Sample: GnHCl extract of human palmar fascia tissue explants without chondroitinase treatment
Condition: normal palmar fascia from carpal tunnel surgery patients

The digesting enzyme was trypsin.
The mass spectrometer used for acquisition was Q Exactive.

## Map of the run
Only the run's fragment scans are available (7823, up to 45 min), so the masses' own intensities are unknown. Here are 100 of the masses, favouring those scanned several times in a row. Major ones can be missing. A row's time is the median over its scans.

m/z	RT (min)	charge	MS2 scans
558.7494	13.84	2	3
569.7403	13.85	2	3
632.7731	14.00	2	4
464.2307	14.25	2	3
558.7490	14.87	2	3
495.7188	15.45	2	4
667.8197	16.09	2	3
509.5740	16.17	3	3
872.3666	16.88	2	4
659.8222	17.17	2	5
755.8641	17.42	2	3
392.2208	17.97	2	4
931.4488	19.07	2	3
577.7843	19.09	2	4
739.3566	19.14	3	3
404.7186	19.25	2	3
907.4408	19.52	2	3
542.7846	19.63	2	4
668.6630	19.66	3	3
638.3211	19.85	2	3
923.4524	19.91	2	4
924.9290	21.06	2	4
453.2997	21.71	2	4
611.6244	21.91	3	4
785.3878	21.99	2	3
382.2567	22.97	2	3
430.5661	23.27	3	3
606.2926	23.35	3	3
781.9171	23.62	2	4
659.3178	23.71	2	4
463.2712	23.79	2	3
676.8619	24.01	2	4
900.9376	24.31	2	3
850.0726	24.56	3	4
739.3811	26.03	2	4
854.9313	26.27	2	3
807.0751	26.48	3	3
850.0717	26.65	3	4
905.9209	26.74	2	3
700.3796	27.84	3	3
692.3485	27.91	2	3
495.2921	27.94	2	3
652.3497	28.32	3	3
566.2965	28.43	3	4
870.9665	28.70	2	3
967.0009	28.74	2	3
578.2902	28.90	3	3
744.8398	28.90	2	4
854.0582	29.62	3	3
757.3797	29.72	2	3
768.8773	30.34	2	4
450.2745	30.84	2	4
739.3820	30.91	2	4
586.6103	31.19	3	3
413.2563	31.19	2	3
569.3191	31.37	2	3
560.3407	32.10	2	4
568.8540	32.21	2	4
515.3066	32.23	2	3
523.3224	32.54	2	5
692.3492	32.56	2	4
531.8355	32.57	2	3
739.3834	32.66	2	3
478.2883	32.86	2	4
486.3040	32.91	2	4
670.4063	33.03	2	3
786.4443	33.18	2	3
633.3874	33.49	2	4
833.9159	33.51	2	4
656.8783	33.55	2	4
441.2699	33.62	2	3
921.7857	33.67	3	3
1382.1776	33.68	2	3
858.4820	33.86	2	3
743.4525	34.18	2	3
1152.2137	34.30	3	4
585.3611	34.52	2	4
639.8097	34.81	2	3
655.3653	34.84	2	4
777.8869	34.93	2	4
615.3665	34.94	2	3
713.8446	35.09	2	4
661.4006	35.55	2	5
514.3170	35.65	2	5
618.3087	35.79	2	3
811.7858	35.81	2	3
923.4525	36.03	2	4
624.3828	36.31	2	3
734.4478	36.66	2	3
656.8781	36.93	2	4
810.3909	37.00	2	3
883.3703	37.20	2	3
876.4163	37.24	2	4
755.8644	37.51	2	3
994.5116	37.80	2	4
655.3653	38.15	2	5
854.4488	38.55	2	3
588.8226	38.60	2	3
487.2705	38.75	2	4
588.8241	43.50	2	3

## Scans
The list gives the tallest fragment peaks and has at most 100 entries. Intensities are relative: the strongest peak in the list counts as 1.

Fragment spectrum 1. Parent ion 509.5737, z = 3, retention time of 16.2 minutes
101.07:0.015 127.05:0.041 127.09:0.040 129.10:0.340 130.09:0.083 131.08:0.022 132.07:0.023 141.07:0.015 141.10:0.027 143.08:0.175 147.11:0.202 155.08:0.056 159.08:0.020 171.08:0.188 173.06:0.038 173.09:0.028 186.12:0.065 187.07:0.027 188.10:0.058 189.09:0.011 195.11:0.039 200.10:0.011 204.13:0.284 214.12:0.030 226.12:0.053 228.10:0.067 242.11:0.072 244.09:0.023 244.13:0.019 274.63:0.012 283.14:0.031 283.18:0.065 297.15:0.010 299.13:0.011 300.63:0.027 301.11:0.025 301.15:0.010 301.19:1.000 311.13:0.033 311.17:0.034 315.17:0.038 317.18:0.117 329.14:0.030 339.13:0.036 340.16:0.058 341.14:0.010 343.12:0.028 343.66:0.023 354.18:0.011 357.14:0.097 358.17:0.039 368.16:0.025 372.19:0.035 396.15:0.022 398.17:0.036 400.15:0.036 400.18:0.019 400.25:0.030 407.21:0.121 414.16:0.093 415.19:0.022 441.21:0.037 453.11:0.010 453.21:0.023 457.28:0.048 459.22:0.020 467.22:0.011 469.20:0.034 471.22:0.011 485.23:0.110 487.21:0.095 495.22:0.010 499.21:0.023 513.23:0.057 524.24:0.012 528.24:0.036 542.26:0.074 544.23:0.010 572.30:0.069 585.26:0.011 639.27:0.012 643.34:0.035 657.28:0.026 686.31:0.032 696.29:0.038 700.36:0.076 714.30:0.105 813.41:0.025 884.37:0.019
Annotated peaks: [(301.19, "y3"), (129.10, "y1-H2O"), (204.13, "y2"), (147.11, "y1"), (171.08, "b4-NH3²⁺"), (407.21, "y9²⁺"), (714.30, "b8"), (357.14, "internal-GEP[Oxidation]G"), (487.21, "b5"), (414.16, "internal-P[Oxidation]GADG"), (130.09, "y1-NH3"), (700.36, "y8"), (242.11, "internal-P[Oxidation]GA"), (572.30, "y6"), (228.10, "internal-P[Oxidation]GG"), (186.12, "y2-H2O"), (283.18, "y3-H2O"), (340.16, "b4-H2O"), (513.23, "internal-P[Oxidation]GADGV"), (155.08, "internal-PG"), (457.28, "y5"), (127.09, "internal-PG-CO"), (358.17, "b4"), (173.06, "b2"), (696.29, "b8-H2O"), (315.17, "internal-KGE"), (398.17, "internal-P[Oxidation]GGP[Oxidation]G"), (643.34, "y7"), (469.20, "b5-H2O"), (311.17, "internal-GVPG"), (686.31, "a8"), (283.14, "b3-H2O"), (329.14, "b7²⁺"), (400.25, "y4"), (187.07, "internal-GE"), (300.63, "b6²⁺"), (657.28, "b7"), (301.11, "internal-GADG"), (813.41, "y9"), (244.09, "internal-GAD"), (459.22, "a5"), (159.08, "internal-GE-CO"), (244.13, "internal-DK"), (884.37, "b10"), (639.27, "b7-H2O"), (299.13, "internal-GP[Oxidation]GA"), (297.15, "internal-KGE-H2O"), (341.14, "b4-NH3"), (301.15, "b3")]
Top hit: GDKGEP[Oxidation]GGP[Oxidation]GADGVPGK
Confidence: highly likely, 90%

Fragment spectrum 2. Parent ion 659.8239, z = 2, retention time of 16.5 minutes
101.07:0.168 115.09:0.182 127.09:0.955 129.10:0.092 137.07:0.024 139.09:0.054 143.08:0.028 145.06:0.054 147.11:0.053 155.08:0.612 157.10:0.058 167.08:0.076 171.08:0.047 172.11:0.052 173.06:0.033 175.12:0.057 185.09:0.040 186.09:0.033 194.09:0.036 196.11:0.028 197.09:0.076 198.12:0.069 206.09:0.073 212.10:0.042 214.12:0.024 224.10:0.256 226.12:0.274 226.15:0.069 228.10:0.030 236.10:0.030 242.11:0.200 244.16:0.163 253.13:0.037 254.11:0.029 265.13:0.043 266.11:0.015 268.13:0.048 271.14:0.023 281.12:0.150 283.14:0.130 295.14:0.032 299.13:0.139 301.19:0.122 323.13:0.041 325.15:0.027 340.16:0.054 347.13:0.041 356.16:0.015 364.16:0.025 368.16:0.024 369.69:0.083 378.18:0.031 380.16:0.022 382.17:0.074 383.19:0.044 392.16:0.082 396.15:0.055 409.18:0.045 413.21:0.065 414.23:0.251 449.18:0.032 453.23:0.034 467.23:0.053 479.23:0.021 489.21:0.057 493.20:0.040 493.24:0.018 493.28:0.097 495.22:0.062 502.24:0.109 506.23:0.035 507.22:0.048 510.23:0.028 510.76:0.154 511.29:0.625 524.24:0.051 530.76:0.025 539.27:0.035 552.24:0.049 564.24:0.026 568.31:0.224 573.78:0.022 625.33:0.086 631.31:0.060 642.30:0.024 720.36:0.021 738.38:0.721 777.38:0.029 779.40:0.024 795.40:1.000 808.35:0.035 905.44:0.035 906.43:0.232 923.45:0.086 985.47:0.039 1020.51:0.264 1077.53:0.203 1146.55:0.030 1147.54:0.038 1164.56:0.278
Annotated peaks: [(795.40, "y9"), (127.09, "a2"), (738.38, "y8"), (511.29, "y5"), (155.08, "b2"), (1164.56, "y13"), (226.12, "internal-PQ"), (1020.51, "y11"), (224.10, "b3-H2O"), (414.23, "y4"), (906.43, "y10-NH3"), (568.31, "y6"), (1077.53, "y12"), (242.11, "b3"), (101.07, "immonium Q"), (244.16, "y2"), (510.76, "y11²⁺"), (281.12, "b4-H2O"), (299.13, "b4"), (283.14, "internal-GPQ"), (301.19, "y3"), (502.24, "y11-NH3²⁺"), (129.10, "y1-H2O"), (625.33, "y7"), (923.45, "y10"), (369.69, "y8²⁺"), (167.08, "internal-PS-H2O"), (198.12, "internal-PQ-CO"), (226.15, "y2-H2O"), (495.22, "internal-P[Oxidation]GGPP[Oxidation]G"), (631.31, "y14²⁺"), (157.10, "internal-PS-CO"), (145.06, "internal-SG"), (340.16, "internal-GPQG"), (467.23, "internal-PSGPQ"), (147.11, "y1"), (524.24, "b6"), (268.13, "internal-GPP[Oxidation]"), (507.22, "b6-NH3"), (171.08, "internal-GP[Oxidation]"), (212.10, "internal-GGP"), (185.09, "internal-PS"), (1147.54, "y13-NH3"), (808.35, "b10"), (539.27, "y12²⁺"), (506.23, "b6-H2O"), (186.09, "internal-QG"), (378.18, "b5-H2O"), (228.10, "internal-GP[Oxidation]G"), (1146.55, "y13-H2O"), (143.08, "internal-GP[Oxidation]-CO"), (510.23, "internal-PQGP[Oxidation]GG"), (325.15, "internal-P[Oxidation]GGP"), (564.24, "b7-NH3"), (530.76, "y12-NH3²⁺"), (214.12, "a3"), (137.07, "b2-H2O"), (271.14, "a4"), (573.78, "y13-H2O²⁺"), (356.16, "internal-QGP[Oxidation]G")]
Top hit: GPSGPQGP[Oxidation]GGPP[Oxidation]GPK
Confidence: highly likely, 90%

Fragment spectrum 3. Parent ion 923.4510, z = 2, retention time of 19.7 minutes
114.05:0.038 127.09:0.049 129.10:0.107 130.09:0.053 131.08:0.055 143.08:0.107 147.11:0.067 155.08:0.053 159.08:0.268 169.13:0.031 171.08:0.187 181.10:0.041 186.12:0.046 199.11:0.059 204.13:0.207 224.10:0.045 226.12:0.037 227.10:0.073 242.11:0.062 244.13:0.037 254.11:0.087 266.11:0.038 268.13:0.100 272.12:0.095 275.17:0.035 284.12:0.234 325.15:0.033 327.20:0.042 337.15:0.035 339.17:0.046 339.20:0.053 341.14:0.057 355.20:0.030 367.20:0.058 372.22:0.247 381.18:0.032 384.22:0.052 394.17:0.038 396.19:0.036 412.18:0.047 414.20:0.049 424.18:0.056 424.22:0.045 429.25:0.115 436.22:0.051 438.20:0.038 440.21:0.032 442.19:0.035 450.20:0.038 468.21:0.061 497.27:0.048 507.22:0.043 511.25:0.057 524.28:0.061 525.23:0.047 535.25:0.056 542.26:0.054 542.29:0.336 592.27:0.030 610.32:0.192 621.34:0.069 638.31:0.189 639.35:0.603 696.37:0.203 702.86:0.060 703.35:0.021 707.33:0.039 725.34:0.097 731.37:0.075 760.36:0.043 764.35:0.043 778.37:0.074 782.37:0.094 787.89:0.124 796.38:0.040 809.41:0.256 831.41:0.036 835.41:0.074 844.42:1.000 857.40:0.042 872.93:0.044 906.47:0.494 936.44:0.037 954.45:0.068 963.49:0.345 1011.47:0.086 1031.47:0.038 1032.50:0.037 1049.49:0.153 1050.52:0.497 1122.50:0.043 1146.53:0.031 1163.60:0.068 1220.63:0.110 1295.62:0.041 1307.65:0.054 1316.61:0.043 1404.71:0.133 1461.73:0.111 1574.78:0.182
Annotated peaks: [(844.42, "y19²⁺"), (639.35, "y7"), (1050.52, "y12"), (906.47, "y10"), (963.49, "y11"), (542.29, "y6"), (159.08, "b2"), (809.41, "y9"), (372.22, "y4"), (284.12, "internal-GP[Oxidation]P[Oxidation]"), (204.13, "y2"), (696.37, "y8"), (171.08, "internal-GP[Oxidation]"), (1574.78, "y18"), (1404.71, "y16"), (787.89, "y18²⁺"), (429.25, "y5"), (1461.73, "y17"), (1220.63, "y14"), (129.10, "y1-H2O"), (143.08, "internal-GP[Oxidation]-CO"), (268.13, "internal-P[Oxidation]GP"), (272.12, "b3"), (254.11, "b3-H2O"), (731.37, "y17²⁺"), (835.41, "y19-H2O²⁺"), (778.37, "b9-H2O"), (227.10, "internal-P[Oxidation]P[Oxidation]"), (1163.60, "y13"), (147.11, "y1"), (242.11, "internal-GPS"), (468.21, "internal-P[Oxidation]P[Oxidation]GPS"), (702.86, "y16²⁺"), (199.11, "internal-P[Oxidation]P[Oxidation]-CO"), (341.14, "internal-GP[Oxidation]P[Oxidation]G"), (424.18, "b5-H2O"), (535.25, "internal-PP[Oxidation]GPP[Oxidation]G"), (131.08, "a2"), (1307.65, "y15"), (155.08, "internal-GP"), (130.09, "y1-NH3"), (436.22, "internal-PP[Oxidation]GPA"), (414.20, "a5"), (127.09, "internal-GP-CO"), (525.23, "internal-P[Oxidation]P[Oxidation]GPSG"), (412.18, "internal-P[Oxidation]GPSG"), (186.12, "y2-H2O"), (339.17, "internal-P[Oxidation]GPA"), (224.10, "internal-GPS-H2O"), (872.93, "y20²⁺"), (796.38, "b9"), (438.20, "internal-P[Oxidation]GPP[Oxidation]G"), (226.12, "internal-GPA"), (244.13, "a3"), (396.19, "internal-P[Oxidation]GPAG"), (442.19, "b5"), (275.17, "y3"), (325.15, "internal-GPP[Oxidation]G"), (381.18, "internal-P[Oxidation]P[Oxidation]GP"), (355.20, "y4-NH3")]
Top hit: TGP[Oxidation]P[Oxidation]GPSGISGPP[Oxidation]GPP[Oxidation]GPAGK
Confidence: highly likely, 90%

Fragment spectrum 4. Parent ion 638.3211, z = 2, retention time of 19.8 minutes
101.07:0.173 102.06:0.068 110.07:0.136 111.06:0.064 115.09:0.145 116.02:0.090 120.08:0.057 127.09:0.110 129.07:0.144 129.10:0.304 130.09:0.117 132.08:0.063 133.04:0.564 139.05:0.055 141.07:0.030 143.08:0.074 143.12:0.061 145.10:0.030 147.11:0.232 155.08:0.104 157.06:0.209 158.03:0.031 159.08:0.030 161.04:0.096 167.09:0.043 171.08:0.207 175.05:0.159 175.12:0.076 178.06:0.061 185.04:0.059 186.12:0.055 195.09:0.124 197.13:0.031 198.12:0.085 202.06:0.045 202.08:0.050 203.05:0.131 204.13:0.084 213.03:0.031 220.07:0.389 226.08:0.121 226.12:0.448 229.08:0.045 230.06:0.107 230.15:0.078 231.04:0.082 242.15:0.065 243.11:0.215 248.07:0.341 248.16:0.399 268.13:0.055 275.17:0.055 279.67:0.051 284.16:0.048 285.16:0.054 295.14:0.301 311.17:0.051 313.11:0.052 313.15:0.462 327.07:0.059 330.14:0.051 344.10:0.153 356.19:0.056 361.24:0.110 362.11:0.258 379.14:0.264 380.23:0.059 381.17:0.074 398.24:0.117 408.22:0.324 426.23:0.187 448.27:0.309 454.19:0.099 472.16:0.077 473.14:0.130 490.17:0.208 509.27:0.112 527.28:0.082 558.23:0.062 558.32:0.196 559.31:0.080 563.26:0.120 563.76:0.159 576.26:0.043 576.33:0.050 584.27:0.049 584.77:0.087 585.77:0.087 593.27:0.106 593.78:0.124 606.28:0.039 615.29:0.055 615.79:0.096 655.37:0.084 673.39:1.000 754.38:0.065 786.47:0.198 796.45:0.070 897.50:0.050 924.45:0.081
Annotated peaks: [(673.39, "y6"), (133.04, "a1"), (313.15, "internal-PQS"), (248.16, "y2"), (220.07, "a2"), (248.07, "b2"), (448.27, "y4"), (129.10, "y1-H2O"), (295.14, "internal-PQS-H2O"), (362.11, "b3"), (147.11, "y1"), (490.17, "b4"), (786.47, "y7"), (558.32, "y5-H2O"), (426.23, "internal-LPQS"), (101.07, "immonium Q"), (344.10, "b3-H2O"), (473.14, "b4-NH3"), (130.09, "y1-NH3"), (361.24, "y3"), (230.06, "b2-H2O"), (655.37, "y6-H2O"), (527.28, "internal-PQSIT"), (559.31, "y5-NH3"), (230.15, "y2-H2O"), (472.16, "b4-H2O"), (356.19, "internal-NQL"), (279.67, "y5-H2O²⁺"), (330.14, "internal-SNQ"), (576.33, "y5"), (897.50, "y8-NH3")]
Top hit: C[Carbamidomethyl]SNQLPQSITK
Confidence: almost certain, 99%

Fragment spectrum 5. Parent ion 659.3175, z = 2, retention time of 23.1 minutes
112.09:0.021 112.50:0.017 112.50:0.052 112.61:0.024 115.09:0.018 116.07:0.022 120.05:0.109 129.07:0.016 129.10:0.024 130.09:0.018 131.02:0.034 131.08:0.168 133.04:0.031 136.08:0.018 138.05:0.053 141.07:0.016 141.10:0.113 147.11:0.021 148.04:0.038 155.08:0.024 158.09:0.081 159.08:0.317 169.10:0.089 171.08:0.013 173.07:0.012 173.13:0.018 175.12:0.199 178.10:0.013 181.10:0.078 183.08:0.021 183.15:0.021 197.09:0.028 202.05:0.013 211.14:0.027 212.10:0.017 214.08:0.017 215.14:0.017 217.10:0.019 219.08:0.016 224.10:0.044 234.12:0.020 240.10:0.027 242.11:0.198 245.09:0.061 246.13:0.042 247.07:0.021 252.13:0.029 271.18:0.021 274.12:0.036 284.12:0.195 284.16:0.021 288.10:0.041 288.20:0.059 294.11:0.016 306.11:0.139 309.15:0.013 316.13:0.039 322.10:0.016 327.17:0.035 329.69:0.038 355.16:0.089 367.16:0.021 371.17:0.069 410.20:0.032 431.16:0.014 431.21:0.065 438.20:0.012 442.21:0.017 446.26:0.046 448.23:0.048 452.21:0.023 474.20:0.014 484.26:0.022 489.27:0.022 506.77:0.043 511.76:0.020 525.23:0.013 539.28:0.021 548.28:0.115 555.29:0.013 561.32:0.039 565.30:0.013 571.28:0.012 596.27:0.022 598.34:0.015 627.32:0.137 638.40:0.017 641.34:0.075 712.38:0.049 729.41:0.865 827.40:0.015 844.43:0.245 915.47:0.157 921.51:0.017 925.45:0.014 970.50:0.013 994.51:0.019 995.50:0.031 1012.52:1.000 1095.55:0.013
Annotated peaks: [(1012.52, "y9"), (729.41, "y6"), (159.08, "b2"), (844.43, "y7"), (175.12, "y1"), (242.11, "b3-CH4SO"), (284.12, "internal-PAD"), (131.08, "a2"), (915.47, "y8"), (306.11, "b3"), (627.32, "parent-CH4SO²⁺"), (141.10, "internal-PA-CO"), (169.10, "internal-PA"), (355.16, "internal-PADA"), (158.09, "y1-NH3"), (641.34, "y5-NH3"), (371.17, "internal-PLC[Carbamidomethyl]"), (431.21, "y3-NH3"), (245.09, "internal-M[Oxidation]P"), (288.20, "y2"), (712.38, "y6-NH3"), (448.23, "y3"), (506.77, "y9²⁺"), (246.13, "internal-LC[Carbamidomethyl]-CO"), (288.10, "b3-H2O"), (316.13, "internal-AM[Oxidation]P"), (561.32, "y4"), (274.12, "internal-LC[Carbamidomethyl]"), (410.20, "b5-CH4SO"), (995.50, "y9-NH3"), (133.04, "immonium C(cam)"), (211.14, "internal-PL"), (452.21, "internal-PADAP"), (596.27, "b7-CH4SO"), (484.26, "internal-PLC[Carbamidomethyl]L"), (183.15, "internal-PL-CO"), (112.09, "immonium R-NH3"), (271.18, "y2-NH3"), (217.10, "internal-M[Oxidation]P-CO"), (994.51, "y9-H2O"), (442.21, "internal-APLC[Carbamidomethyl]"), (219.08, "internal-AM[Oxidation]"), (141.07, "b2-H2O"), (827.40, "y7-NH3"), (474.20, "b5"), (431.16, "internal-M[Oxidation]PAD"), (525.23, "b6-CH4SO"), (1095.55, "y10-CH4SO"), (565.30, "internal-PADAPL"), (571.28, "y10-H2O²⁺")]
Top hit: SAM[Oxidation]PADAPLC[Carbamidomethyl]LR
Confidence: almost certain, 99%

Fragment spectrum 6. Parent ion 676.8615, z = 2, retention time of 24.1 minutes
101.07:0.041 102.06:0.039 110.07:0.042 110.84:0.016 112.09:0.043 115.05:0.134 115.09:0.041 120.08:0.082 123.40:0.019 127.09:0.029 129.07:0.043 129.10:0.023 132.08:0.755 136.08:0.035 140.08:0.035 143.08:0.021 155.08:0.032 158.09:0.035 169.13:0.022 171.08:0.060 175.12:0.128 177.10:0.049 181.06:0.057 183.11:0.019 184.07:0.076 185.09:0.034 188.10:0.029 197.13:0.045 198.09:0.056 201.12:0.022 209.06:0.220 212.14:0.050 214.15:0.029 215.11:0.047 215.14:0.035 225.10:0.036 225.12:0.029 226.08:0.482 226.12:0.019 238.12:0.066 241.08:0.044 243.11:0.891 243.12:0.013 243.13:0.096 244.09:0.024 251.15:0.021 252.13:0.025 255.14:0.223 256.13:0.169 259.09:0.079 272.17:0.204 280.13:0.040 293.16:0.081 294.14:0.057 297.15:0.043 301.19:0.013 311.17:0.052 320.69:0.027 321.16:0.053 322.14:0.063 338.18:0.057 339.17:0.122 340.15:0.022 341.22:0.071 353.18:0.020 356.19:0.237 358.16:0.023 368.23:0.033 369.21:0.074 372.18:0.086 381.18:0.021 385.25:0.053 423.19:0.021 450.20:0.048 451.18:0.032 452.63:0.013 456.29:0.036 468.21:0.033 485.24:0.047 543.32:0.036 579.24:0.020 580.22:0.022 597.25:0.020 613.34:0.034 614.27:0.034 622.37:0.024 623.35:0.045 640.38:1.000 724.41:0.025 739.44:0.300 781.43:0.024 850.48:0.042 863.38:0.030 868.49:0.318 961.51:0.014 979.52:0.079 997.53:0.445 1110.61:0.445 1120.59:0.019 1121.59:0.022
Annotated peaks: [(640.38, "y6"), (243.11, "b2"), (226.08, "b2-NH3"), (997.53, "y9"), (1110.61, "y10"), (868.49, "y8"), (739.44, "y7"), (356.19, "b3"), (255.14, "y2-NH3"), (272.17, "y2"), (256.13, "internal-PSA"), (175.12, "y1"), (339.17, "b3-NH3"), (243.13, "internal-LE"), (372.18, "internal-LEE"), (259.09, "internal-EE"), (979.52, "y9-H2O"), (369.21, "internal-PSAL"), (238.12, "internal-PSA-H2O"), (338.18, "b3-H2O"), (385.25, "y3"), (215.11, "a2"), (485.24, "b4"), (623.35, "y6-NH3"), (197.13, "internal-VP"), (241.08, "internal-EE-H2O"), (112.09, "immonium R-NH3"), (850.48, "y8-H2O"), (101.07, "immonium Q"), (102.06, "immonium E"), (225.10, "b2-H2O"), (456.29, "y4"), (543.32, "y5"), (215.14, "internal-LE-CO"), (158.09, "y1-NH3"), (614.27, "b5"), (185.09, "internal-PS"), (368.23, "y3-NH3"), (468.21, "b4-NH3"), (225.12, "internal-LE-H2O"), (320.69, "y6²⁺"), (622.37, "y6-H2O"), (358.16, "internal-EEV"), (169.13, "internal-VP-CO"), (340.15, "internal-EEV-H2O"), (597.25, "b5-NH3")]
Top hit: NQLEEVPSALPR
Confidence: almost certain, 99%

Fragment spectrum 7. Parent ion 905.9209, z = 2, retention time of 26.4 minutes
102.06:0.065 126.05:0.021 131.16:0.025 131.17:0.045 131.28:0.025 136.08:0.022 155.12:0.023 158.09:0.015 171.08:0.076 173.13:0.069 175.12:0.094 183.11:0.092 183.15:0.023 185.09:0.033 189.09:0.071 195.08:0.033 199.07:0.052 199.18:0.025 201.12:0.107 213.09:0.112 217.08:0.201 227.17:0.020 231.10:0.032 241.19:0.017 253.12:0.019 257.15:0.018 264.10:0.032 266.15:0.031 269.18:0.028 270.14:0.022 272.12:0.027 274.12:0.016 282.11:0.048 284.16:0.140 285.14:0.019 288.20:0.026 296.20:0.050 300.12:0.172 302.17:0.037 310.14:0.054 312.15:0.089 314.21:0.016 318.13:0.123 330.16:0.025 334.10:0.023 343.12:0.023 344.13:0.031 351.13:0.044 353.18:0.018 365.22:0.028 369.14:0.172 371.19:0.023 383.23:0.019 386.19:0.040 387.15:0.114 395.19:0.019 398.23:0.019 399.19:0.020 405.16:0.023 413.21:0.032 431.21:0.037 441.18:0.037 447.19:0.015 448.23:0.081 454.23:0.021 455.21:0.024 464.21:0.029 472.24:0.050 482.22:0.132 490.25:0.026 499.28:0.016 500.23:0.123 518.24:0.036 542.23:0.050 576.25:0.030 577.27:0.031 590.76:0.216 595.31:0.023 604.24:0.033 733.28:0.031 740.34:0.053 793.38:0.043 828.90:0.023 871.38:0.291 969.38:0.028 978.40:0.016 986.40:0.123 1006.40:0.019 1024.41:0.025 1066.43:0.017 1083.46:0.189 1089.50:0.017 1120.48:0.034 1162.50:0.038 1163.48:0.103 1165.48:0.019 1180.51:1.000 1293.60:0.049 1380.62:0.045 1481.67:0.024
Annotated peaks: [(1180.51, "y9"), (871.38, "y6"), (590.76, "y9²⁺"), (217.08, "internal-SE"), (1083.46, "y8"), (300.12, "internal-SET-H2O"), (318.13, "internal-SET"), (500.23, "b5-H2O"), (986.40, "y7"), (213.09, "internal-PD"), (201.12, "b2"), (1163.48, "y9-NH3"), (175.12, "y1"), (183.11, "b2-H2O"), (312.15, "b3-H2O"), (448.23, "y3"), (171.08, "internal-TS-H2O"), (189.09, "internal-TS"), (173.13, "a2"), (102.06, "immonium E"), (310.14, "internal-PPD"), (740.34, "y5"), (199.07, "internal-SE-H2O"), (542.23, "y8²⁺"), (1293.60, "y10"), (1380.62, "y11"), (1162.50, "y9-H2O"), (431.21, "b4"), (302.17, "a3"), (441.18, "internal-PPDM"), (518.24, "b5"), (604.24, "internal-PPDMY"), (185.09, "internal-PD-CO"), (413.21, "b4-H2O"), (231.10, "internal-ET"), (733.28, "internal-PPDMYE"), (577.27, "y4"), (344.13, "internal-PDM"), (969.38, "y7-NH3"), (288.20, "y2"), (490.25, "a5"), (330.16, "b3"), (1481.67, "y12"), (405.16, "internal-SETS"), (136.08, "immonium Y"), (1066.43, "y8-NH3"), (274.12, "internal-C[Carbamidomethyl]L"), (158.09, "y1-NH3")]
Top hit: ISETSLPPDMYEC[Carbamidomethyl]LR
Confidence: almost certain, 99%

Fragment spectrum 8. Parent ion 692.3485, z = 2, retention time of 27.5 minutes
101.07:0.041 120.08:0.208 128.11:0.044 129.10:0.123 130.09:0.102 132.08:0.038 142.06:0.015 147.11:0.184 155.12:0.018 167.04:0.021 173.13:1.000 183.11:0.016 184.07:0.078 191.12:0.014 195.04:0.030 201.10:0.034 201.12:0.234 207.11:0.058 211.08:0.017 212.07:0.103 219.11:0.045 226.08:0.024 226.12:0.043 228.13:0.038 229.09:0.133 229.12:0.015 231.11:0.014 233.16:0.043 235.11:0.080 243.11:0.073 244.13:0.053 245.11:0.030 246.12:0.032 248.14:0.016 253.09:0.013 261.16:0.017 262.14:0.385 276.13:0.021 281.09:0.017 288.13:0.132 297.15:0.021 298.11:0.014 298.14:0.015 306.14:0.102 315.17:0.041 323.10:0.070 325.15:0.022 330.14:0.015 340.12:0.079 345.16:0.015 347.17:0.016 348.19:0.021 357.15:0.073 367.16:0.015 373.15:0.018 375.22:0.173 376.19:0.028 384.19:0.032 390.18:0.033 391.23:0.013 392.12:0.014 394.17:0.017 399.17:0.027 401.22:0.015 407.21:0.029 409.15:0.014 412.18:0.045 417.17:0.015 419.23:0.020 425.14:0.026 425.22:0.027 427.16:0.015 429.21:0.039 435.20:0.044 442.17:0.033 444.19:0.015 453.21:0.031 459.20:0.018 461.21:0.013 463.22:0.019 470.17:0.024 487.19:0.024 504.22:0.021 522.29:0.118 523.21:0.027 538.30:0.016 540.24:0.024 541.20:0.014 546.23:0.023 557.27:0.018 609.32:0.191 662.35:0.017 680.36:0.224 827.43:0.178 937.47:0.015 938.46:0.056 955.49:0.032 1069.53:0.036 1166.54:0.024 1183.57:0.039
Annotated peaks: [(173.13, "a2"), (262.14, "y2"), (201.12, "b2"), (680.36, "y6"), (120.08, "immonium F"), (609.32, "y5"), (147.11, "y1"), (827.43, "y7"), (375.22, "y3"), (229.09, "internal-NN"), (288.13, "internal-FAS-H2O"), (129.10, "y1-H2O"), (522.29, "y4"), (306.14, "internal-FAS"), (130.09, "y1-NH3"), (235.11, "internal-SF"), (357.15, "internal-NNQ"), (243.11, "internal-NQ"), (207.11, "internal-SF-CO"), (938.46, "y8-NH3"), (244.13, "y2-H2O"), (412.18, "b4-NH3"), (219.11, "internal-FA"), (233.16, "internal-FI-CO"), (315.17, "b3"), (101.07, "immonium Q"), (429.21, "b4"), (1183.57, "y10"), (228.13, "internal-LN"), (1069.53, "y9"), (201.10, "internal-NN-CO"), (390.18, "internal-NQF"), (955.49, "y8"), (453.21, "internal-FASF"), (245.11, "y2-NH3"), (376.19, "internal-FID"), (1166.54, "y10-NH3"), (540.24, "b5-NH3"), (504.22, "internal-NNQF"), (297.15, "b3-H2O"), (348.19, "internal-SFI"), (276.13, "internal-QF"), (419.23, "internal-ASFI"), (463.22, "internal-SFID"), (557.27, "b5"), (261.16, "internal-FI"), (662.35, "y6-H2O"), (347.17, "internal-QFA"), (183.11, "b2-H2O"), (248.14, "internal-QF-CO"), (298.14, "b3-NH3"), (937.47, "y8-H2O"), (229.12, "internal-ID"), (401.22, "a4"), (191.12, "internal-FA-CO"), (461.21, "internal-NQFA")]
Top hit: SLNNQFASFIDK
Confidence: almost certain, 99%

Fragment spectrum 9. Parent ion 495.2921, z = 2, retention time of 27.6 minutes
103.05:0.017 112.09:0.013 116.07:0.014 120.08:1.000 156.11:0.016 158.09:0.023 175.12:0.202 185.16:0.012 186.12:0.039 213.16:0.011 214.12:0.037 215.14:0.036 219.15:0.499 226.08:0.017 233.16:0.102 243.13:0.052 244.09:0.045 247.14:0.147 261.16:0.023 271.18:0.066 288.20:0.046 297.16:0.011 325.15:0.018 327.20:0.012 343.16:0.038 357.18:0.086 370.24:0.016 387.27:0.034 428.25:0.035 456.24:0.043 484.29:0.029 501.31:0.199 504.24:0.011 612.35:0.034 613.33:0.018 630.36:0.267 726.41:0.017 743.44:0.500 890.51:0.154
Annotated peaks: [(120.08, "immonium F"), (743.44, "y6"), (219.15, "a2"), (630.36, "y5"), (175.12, "y1"), (501.31, "y4"), (890.51, "y7"), (247.14, "b2"), (233.16, "internal-FL-CO"), (357.18, "internal-LEN"), (271.18, "y2-NH3"), (243.13, "internal-LE"), (288.20, "y2"), (244.09, "internal-EN"), (456.24, "internal-LENV"), (186.12, "internal-NV-CO"), (343.16, "internal-ENV"), (214.12, "internal-NV"), (215.14, "internal-LE-CO"), (612.35, "y5-H2O"), (387.27, "y3"), (484.29, "y4-NH3"), (158.09, "y1-NH3"), (261.16, "internal-FL"), (613.33, "y5-NH3"), (325.15, "internal-ENV-H2O"), (726.41, "y6-NH3"), (226.08, "internal-EN-H2O"), (370.24, "y3-NH3"), (112.09, "immonium R-NH3"), (185.16, "internal-VI-CO"), (327.20, "internal-NVI"), (213.16, "internal-VI"), (504.24, "internal-FLEN")]
Top hit: VFLENVIR
Confidence: almost certain, 99%

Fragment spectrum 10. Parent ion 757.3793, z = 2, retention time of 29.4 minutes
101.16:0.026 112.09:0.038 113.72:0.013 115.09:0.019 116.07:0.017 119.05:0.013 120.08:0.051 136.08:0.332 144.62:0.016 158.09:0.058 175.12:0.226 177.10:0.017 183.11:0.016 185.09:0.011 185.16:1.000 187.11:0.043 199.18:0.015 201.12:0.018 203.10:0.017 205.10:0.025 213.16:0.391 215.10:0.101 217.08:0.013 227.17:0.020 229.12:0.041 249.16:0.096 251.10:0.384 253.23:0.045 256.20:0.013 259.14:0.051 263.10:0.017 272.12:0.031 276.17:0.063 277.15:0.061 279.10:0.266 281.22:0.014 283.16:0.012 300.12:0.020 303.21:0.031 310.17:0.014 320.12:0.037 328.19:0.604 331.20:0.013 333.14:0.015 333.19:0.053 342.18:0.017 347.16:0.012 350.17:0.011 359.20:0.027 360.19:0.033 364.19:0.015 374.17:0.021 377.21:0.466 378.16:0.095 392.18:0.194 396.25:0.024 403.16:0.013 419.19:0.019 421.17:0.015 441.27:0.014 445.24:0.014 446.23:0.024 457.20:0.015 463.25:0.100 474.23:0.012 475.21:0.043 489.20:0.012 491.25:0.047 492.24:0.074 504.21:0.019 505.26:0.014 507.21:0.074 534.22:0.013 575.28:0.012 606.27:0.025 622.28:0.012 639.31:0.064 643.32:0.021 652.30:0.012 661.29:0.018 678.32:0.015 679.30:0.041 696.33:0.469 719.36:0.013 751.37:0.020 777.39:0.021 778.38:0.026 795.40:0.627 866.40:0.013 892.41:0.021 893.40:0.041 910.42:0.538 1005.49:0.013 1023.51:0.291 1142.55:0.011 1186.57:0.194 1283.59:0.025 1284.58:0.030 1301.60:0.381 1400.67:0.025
Annotated peaks: [(185.16, "a2"), (795.40, "y7"), (328.19, "b3"), (910.42, "y8"), (696.33, "y6"), (377.21, "y3"), (213.16, "b2"), (251.10, "internal-DY-CO"), (1301.60, "y11"), (136.08, "immonium Y"), (1023.51, "y9"), (279.10, "internal-DY"), (175.12, "y1"), (392.18, "internal-DYL"), (1186.57, "y10"), (215.10, "internal-VD"), (463.25, "a4"), (249.16, "internal-YL-CO"), (378.16, "internal-VDY"), (507.21, "internal-DYLD"), (492.24, "y4"), (639.31, "y5"), (276.17, "y2"), (277.15, "internal-YL"), (158.09, "y1-NH3"), (120.08, "immonium F"), (259.14, "y2-NH3"), (491.25, "b4"), (475.21, "y4-NH3"), (187.11, "internal-VD-CO"), (679.30, "y6-NH3"), (893.40, "y8-NH3"), (229.12, "internal-LD"), (112.09, "immonium R-NH3"), (320.12, "internal-GFD"), (360.19, "y3-NH3"), (272.12, "internal-DVG"), (1284.58, "y11-NH3"), (359.20, "y3-H2O"), (778.38, "y7-NH3"), (1283.59, "y11-H2O"), (1400.67, "y12"), (205.10, "internal-GF"), (892.41, "y8-H2O"), (777.39, "y7-H2O"), (419.19, "internal-DVGF"), (201.12, "internal-LD-CO"), (263.10, "internal-FD"), (177.10, "internal-GF-CO"), (203.10, "internal-TT"), (678.32, "y6-H2O"), (421.17, "internal-GFDT"), (310.17, "b3-H2O"), (217.08, "internal-DT"), (1005.49, "y9-H2O"), (719.36, "b6"), (474.23, "y4-H2O"), (622.28, "y5-NH3"), (185.09, "internal-TT-H2O")]
Top hit: LVDYLDVGFDTTR
Confidence: almost certain, 99%

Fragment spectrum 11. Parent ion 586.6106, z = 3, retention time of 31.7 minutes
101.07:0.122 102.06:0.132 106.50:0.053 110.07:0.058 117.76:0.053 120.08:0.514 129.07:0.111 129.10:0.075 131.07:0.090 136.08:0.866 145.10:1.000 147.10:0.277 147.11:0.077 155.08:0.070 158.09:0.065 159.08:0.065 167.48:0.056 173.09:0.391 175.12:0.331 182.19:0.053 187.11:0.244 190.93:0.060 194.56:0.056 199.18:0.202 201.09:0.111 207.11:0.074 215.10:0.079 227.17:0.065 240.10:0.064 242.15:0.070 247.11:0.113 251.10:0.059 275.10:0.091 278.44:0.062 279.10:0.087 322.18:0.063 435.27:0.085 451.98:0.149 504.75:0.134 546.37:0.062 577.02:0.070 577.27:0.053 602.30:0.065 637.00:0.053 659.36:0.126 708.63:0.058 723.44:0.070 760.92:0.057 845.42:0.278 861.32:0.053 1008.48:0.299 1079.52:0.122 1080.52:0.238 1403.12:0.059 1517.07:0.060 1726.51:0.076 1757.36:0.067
Annotated peaks: [(145.10, "a2"), (136.08, "immonium Y"), (120.08, "immonium F"), (173.09, "b2"), (175.12, "y1"), (1008.48, "y8"), (845.42, "y7"), (187.11, "internal-DV-CO"), (504.75, "y8²⁺"), (102.06, "immonium E"), (659.36, "y5"), (1079.52, "y9"), (201.09, "internal-AE"), (279.10, "internal-YD"), (435.27, "y3"), (215.10, "internal-DV"), (155.08, "b2-H2O"), (158.09, "y1-NH3"), (322.18, "y2"), (251.10, "internal-YD-CO"), (110.07, "immonium H")]
Top hit: TAEYDVAYGESHLFR
Confidence: almost certain, 99%

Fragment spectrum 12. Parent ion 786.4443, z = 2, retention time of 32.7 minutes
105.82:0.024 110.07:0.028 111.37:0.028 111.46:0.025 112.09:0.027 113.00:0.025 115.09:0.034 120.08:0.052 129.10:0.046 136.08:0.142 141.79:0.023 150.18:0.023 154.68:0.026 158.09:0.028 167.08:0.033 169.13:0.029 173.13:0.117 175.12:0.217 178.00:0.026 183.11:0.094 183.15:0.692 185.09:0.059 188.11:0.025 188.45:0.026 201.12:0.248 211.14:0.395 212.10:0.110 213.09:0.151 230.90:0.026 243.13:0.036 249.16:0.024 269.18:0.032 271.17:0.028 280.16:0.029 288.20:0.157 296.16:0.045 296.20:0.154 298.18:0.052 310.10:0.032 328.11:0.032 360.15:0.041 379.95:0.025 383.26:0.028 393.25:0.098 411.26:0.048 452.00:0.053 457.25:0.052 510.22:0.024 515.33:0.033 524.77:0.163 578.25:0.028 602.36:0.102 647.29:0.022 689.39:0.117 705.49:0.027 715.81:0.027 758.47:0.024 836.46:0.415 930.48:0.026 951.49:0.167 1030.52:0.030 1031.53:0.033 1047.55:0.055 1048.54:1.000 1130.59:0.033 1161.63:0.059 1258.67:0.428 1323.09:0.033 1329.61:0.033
Annotated peaks: [(1048.54, "y9"), (183.15, "internal-LP-CO"), (1258.67, "y11"), (836.46, "y7"), (211.14, "internal-LP"), (201.12, "b2"), (175.12, "y1"), (951.49, "y8"), (524.77, "y9²⁺"), (288.20, "y2"), (296.20, "b3-H2O"), (213.09, "internal-PN[Deamidated]"), (689.39, "y6"), (173.13, "a2"), (602.36, "y5"), (393.25, "b4-H2O"), (183.11, "b2-H2O"), (1161.63, "y10"), (185.09, "internal-PN[Deamidated]-CO"), (120.08, "immonium F"), (298.18, "internal-SLP"), (411.26, "b4"), (360.15, "internal-PN[Deamidated]F"), (515.33, "y4"), (1031.53, "y9-H2O iso1"), (1030.52, "y9-H2O"), (280.16, "internal-SLP-H2O"), (271.17, "y2-NH3"), (383.26, "a4"), (158.09, "y1-NH3"), (112.09, "immonium R-NH3")]
Top hit: ISLPLPN[Deamidated]FSSLNLR
Confidence: almost certain, 99%

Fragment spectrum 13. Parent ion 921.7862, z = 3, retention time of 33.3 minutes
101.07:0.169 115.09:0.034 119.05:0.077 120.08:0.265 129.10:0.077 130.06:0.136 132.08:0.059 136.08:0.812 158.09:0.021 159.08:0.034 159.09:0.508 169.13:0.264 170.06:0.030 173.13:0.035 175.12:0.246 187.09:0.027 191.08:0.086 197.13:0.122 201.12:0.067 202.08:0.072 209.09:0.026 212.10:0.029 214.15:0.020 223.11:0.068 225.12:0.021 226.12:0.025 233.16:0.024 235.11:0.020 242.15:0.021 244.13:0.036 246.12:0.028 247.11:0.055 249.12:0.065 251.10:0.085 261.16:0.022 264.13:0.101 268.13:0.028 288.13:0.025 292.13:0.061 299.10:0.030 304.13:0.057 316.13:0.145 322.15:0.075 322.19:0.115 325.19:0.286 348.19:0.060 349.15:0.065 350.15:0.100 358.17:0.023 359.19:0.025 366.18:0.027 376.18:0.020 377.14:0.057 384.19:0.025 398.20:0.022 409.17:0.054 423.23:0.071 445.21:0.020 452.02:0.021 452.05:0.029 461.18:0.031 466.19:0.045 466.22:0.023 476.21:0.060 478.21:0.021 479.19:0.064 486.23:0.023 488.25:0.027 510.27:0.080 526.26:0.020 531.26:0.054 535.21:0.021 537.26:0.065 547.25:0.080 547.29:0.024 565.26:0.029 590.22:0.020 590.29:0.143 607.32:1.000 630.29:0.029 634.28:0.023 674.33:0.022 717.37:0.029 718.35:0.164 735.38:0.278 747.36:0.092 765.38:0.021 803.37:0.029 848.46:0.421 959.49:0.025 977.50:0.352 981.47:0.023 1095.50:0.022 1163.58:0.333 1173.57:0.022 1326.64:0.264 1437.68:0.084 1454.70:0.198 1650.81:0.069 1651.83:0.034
Annotated peaks: [(607.32, "y5"), (136.08, "immonium Y"), (159.09, "immonium W"), (848.46, "y7"), (977.50, "y8"), (1163.58, "y9"), (325.19, "internal-PVQ"), (735.38, "y6"), (120.08, "immonium F"), (169.13, "internal-PV-CO"), (1326.64, "y10"), (175.12, "y1"), (1454.70, "y11"), (101.07, "immonium Q"), (718.35, "y6-NH3"), (316.13, "internal-WE"), (590.29, "y5-NH3"), (197.13, "internal-PV"), (322.19, "y2"), (264.13, "internal-QY-CO"), (350.15, "internal-YW"), (747.36, "b8-H2O"), (251.10, "internal-SY"), (510.27, "y4"), (547.25, "b6-H2O"), (322.15, "internal-YW-CO"), (202.08, "internal-SN"), (423.23, "y3"), (223.11, "internal-SY-CO"), (201.12, "internal-SL"), (349.15, "internal-FSN"), (249.12, "internal-TF"), (537.26, "a6"), (479.19, "internal-YWE"), (292.13, "internal-QY"), (348.19, "internal-SLF"), (304.13, "b3-H2O"), (409.17, "b4"), (466.19, "b5"), (244.13, "internal-SGV"), (173.13, "internal-SL-CO"), (159.08, "b2"), (461.18, "internal-YWE-H2O"), (212.10, "internal-NP"), (803.37, "internal-PVQYWE"), (717.37, "y6-H2O"), (565.26, "b6"), (488.25, "internal-PVQY"), (288.13, "internal-WE-CO"), (226.12, "internal-QP"), (959.49, "y8-H2O"), (359.19, "y6-H2O²⁺"), (233.16, "internal-LF-CO"), (634.28, "b7-H2O"), (981.47, "b10-H2O"), (398.20, "internal-SNPV"), (1095.50, "b11-H2O"), (261.16, "internal-LF"), (674.33, "internal-PVQYW"), (242.15, "internal-IQ"), (765.38, "b8"), (478.21, "internal-QYW"), (158.09, "y1-NH3"), (214.15, "internal-IQ-CO"), (235.11, "internal-FS")]
Top hit: ASYSGVSLFSNPVQYWEIQPSTFR
Confidence: almost certain, 99%

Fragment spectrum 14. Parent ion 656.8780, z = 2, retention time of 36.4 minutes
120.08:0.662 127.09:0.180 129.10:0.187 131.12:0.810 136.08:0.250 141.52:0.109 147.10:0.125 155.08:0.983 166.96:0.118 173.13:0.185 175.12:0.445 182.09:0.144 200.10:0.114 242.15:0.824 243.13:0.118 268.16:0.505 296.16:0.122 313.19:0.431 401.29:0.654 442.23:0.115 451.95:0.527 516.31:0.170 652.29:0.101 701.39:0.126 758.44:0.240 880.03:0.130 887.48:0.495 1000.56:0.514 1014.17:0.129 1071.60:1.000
Annotated peaks: [(1071.60, "y9"), (242.15, "b2"), (401.29, "y3"), (1000.56, "y8"), (887.48, "y7"), (175.12, "y1"), (313.19, "b3"), (758.44, "y6"), (516.31, "y4"), (296.16, "b3-NH3"), (243.13, "internal-IE"), (442.23, "internal-QAIE"), (200.10, "internal-QA")]
Top hit: IQAIELEDLLR
Confidence: almost certain, 99%

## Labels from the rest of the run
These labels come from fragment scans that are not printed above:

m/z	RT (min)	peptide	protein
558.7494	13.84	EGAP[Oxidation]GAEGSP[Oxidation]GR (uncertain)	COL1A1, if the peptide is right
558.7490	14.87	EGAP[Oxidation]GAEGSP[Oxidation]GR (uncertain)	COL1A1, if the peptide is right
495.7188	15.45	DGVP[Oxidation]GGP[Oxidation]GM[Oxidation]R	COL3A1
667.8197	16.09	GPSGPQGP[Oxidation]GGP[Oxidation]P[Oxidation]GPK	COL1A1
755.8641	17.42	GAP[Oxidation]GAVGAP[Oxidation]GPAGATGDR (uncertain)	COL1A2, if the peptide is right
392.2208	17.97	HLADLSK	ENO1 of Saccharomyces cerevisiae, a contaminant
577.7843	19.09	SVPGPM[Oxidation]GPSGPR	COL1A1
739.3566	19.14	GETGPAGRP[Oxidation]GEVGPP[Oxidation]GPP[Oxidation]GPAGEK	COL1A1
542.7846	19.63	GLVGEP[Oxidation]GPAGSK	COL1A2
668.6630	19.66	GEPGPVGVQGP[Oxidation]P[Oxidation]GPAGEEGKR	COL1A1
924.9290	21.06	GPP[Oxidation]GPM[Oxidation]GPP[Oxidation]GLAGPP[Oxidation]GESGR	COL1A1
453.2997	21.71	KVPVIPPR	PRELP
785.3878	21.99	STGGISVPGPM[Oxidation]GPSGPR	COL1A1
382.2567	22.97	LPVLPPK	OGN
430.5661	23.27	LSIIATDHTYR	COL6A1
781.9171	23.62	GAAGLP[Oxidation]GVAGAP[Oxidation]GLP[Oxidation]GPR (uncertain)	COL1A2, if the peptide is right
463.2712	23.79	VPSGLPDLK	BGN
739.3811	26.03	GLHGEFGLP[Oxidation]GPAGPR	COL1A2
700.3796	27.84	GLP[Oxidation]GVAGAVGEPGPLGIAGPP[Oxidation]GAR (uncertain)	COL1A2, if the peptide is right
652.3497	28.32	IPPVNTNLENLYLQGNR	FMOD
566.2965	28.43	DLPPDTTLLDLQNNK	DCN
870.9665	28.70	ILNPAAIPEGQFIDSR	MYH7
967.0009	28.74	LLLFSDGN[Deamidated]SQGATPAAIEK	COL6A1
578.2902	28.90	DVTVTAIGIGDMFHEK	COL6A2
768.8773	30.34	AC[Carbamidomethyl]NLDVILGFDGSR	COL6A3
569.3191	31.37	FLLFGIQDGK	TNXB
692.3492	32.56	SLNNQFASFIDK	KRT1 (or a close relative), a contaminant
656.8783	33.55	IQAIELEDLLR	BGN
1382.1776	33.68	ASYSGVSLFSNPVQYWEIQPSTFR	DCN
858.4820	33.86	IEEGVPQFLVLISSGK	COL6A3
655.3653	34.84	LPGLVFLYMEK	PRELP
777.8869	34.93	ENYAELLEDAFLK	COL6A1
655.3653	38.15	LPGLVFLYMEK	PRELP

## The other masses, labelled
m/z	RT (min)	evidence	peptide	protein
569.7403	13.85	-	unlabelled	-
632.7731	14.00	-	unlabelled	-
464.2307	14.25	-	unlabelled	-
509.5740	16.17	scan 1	GDKGEP[Oxidation]GGP[Oxidation]GADGVPGK	COL3A1
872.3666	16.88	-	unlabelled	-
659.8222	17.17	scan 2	GPSGPQGP[Oxidation]GGPP[Oxidation]GPK	COL1A1
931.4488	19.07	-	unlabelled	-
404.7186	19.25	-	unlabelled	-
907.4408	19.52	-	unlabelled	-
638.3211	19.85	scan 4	C[Carbamidomethyl]SNQLPQSITK	FBN1
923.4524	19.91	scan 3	TGP[Oxidation]P[Oxidation]GPSGISGPP[Oxidation]GPP[Oxidation]GPAGK	COL1A2
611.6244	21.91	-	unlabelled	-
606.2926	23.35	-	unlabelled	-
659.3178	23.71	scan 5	SAM[Oxidation]PADAPLC[Carbamidomethyl]LR	FMOD
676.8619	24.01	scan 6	NQLEEVPSALPR	PRELP
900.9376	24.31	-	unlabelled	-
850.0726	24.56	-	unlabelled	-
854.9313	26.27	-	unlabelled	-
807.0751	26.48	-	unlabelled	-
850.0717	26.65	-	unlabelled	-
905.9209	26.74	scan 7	ISETSLPPDMYEC[Carbamidomethyl]LR	LUM
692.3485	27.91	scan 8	SLNNQFASFIDK	KRT1 (or a close relative), a contaminant
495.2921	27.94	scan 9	VFLENVIR	H4C1
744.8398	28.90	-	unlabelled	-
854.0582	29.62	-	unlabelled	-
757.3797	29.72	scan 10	LVDYLDVGFDTTR	COL6A3
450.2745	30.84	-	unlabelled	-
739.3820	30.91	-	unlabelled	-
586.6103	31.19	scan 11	TAEYDVAYGESHLFR	COL6A1
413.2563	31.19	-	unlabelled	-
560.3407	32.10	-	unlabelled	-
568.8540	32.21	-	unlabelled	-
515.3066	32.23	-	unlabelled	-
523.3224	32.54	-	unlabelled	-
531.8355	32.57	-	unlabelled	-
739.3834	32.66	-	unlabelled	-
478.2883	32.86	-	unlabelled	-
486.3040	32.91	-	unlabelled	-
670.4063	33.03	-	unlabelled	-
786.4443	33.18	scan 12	ISLPLPN[Deamidated]FSSLNLR	VIM
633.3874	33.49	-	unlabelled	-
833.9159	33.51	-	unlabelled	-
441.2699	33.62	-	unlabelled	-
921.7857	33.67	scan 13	ASYSGVSLFSNPVQYWEIQPSTFR	DCN
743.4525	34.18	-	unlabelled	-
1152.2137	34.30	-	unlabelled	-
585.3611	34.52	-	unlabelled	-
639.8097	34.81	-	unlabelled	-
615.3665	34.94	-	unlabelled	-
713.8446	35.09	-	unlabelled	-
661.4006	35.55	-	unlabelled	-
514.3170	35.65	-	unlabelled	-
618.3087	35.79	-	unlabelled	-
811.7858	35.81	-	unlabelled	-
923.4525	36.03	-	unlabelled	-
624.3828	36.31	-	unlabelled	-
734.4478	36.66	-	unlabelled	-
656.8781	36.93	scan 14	IQAIELEDLLR	BGN
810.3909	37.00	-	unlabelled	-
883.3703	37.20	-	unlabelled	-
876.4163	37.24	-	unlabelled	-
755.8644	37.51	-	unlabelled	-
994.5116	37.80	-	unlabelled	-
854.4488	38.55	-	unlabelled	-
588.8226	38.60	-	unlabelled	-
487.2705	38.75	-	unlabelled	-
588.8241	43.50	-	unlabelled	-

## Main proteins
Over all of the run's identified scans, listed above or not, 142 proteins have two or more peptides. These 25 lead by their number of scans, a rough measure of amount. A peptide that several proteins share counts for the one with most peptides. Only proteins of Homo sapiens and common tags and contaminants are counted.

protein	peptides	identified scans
Collagen alpha-1(I) chain (COL1A1, P02452)	56	384
Collagen alpha-2(I) chain (COL1A2, P08123)	57	361
Collagen alpha-3(VI) chain (COL6A3, P12111)	111	222
Tenascin-X (TNXB, P22105)	105	130
Collagen alpha-1(XII) chain (COL12A1, Q99715)	88	111
Prolargin (PRELP, P51888)	21	106
Collagen alpha-1(III) chain (COL3A1, P02461)	40	105
Collagen alpha-2(VI) chain (COL6A2, P12110)	29	88
Fibrillin-1 (FBN1, P35555)	61	86
Collagen alpha-1(VI) chain (COL6A1, P12109)	33	82
Decorin (DCN, P07585)	24	73
Fibronectin (FN1, P02751)	57	70
Biglycan (BGN, P21810)	19	66
Fibromodulin (FMOD, Q06828)	14	64
Cartilage oligomeric matrix protein (COMP, P49747)	33	59
Keratin, type II cytoskeletal 1 (KRT1, P04264), a common contaminant	31	57
Vimentin (VIM, P08670)	36	49
Keratin, type I cytoskeletal 9 (KRT9, P35527), a common contaminant	24	43
Tenascin (TNC, P24821)	36	42
Myosin-7 (MYH7, P12883)	37	41
Cartilage intermediate layer protein 1 (CILP, O75339)	21	36
Transforming growth factor-beta-induced protein ig-h3 (TGFBI, Q15582)	23	34
Keratin, type I cytoskeletal 10 (KRT10, P13645), a common contaminant	23	29
Prelamin-A/C (LMNA, P02545)	24	26
Annexin A2 (ANXA2, P07355)	23	26

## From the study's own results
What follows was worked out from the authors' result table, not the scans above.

**Dupuytren's nodule versus normal palmar fascia: tissue proteome of human explants**

Nodules dissected from Dupuytren's disease tissue were compared with normal palmar fascia from carpal tunnel surgery patients. Both were cultured briefly as explants and extracted with guanidine hydrochloride for label-free mass spectrometry. Dupuytren's nodules are cellular lesions rich in contractile myofibroblasts, thought to drive the disease.

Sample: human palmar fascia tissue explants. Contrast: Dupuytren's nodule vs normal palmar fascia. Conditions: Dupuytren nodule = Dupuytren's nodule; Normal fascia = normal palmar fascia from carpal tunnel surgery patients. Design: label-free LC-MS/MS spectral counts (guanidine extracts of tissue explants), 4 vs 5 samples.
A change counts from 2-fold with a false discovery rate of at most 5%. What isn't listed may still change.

Of 444 proteins tested, 3 were higher and 8 lower in “Dupuytren nodule” than in “Normal fascia”.

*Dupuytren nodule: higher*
gene,protein,fold,same_direction_in
POSTN,Periostin,32x,4/4
COL14A1,Collagen alpha-1(XIV) chain,26x,4/4
COL3A1,Collagen alpha-1(III) chain,3.2x,4/4

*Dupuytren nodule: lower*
symbol,description,fold,same_direction_in
CILP,Cartilage intermediate layer protein 1,16x,4/4
VTN,Vitronectin,13x,4/4
CLU,Clusterin,9.2x,4/4
VCAN,Versican core protein,6.9x,4/4
AMBP,Protein AMBP,5.4x,4/4

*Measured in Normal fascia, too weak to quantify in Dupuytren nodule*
gene_name,description,replicates_detected
MYOC,Myocilin,5/5
H2BC12,Histone H2B type 1-K,5/5
PRG4,Proteoglycan 4,5/5

Periostin, collagen XIV and collagen III rise in nodules, while CILP, vitronectin, clusterin, versican, myocilin and lubricin (PRG4) are lower. Because nodules are far more cellular than normal fascia, part of the difference reflects a higher share of cells relative to matrix. The controls also come from a different surgical site.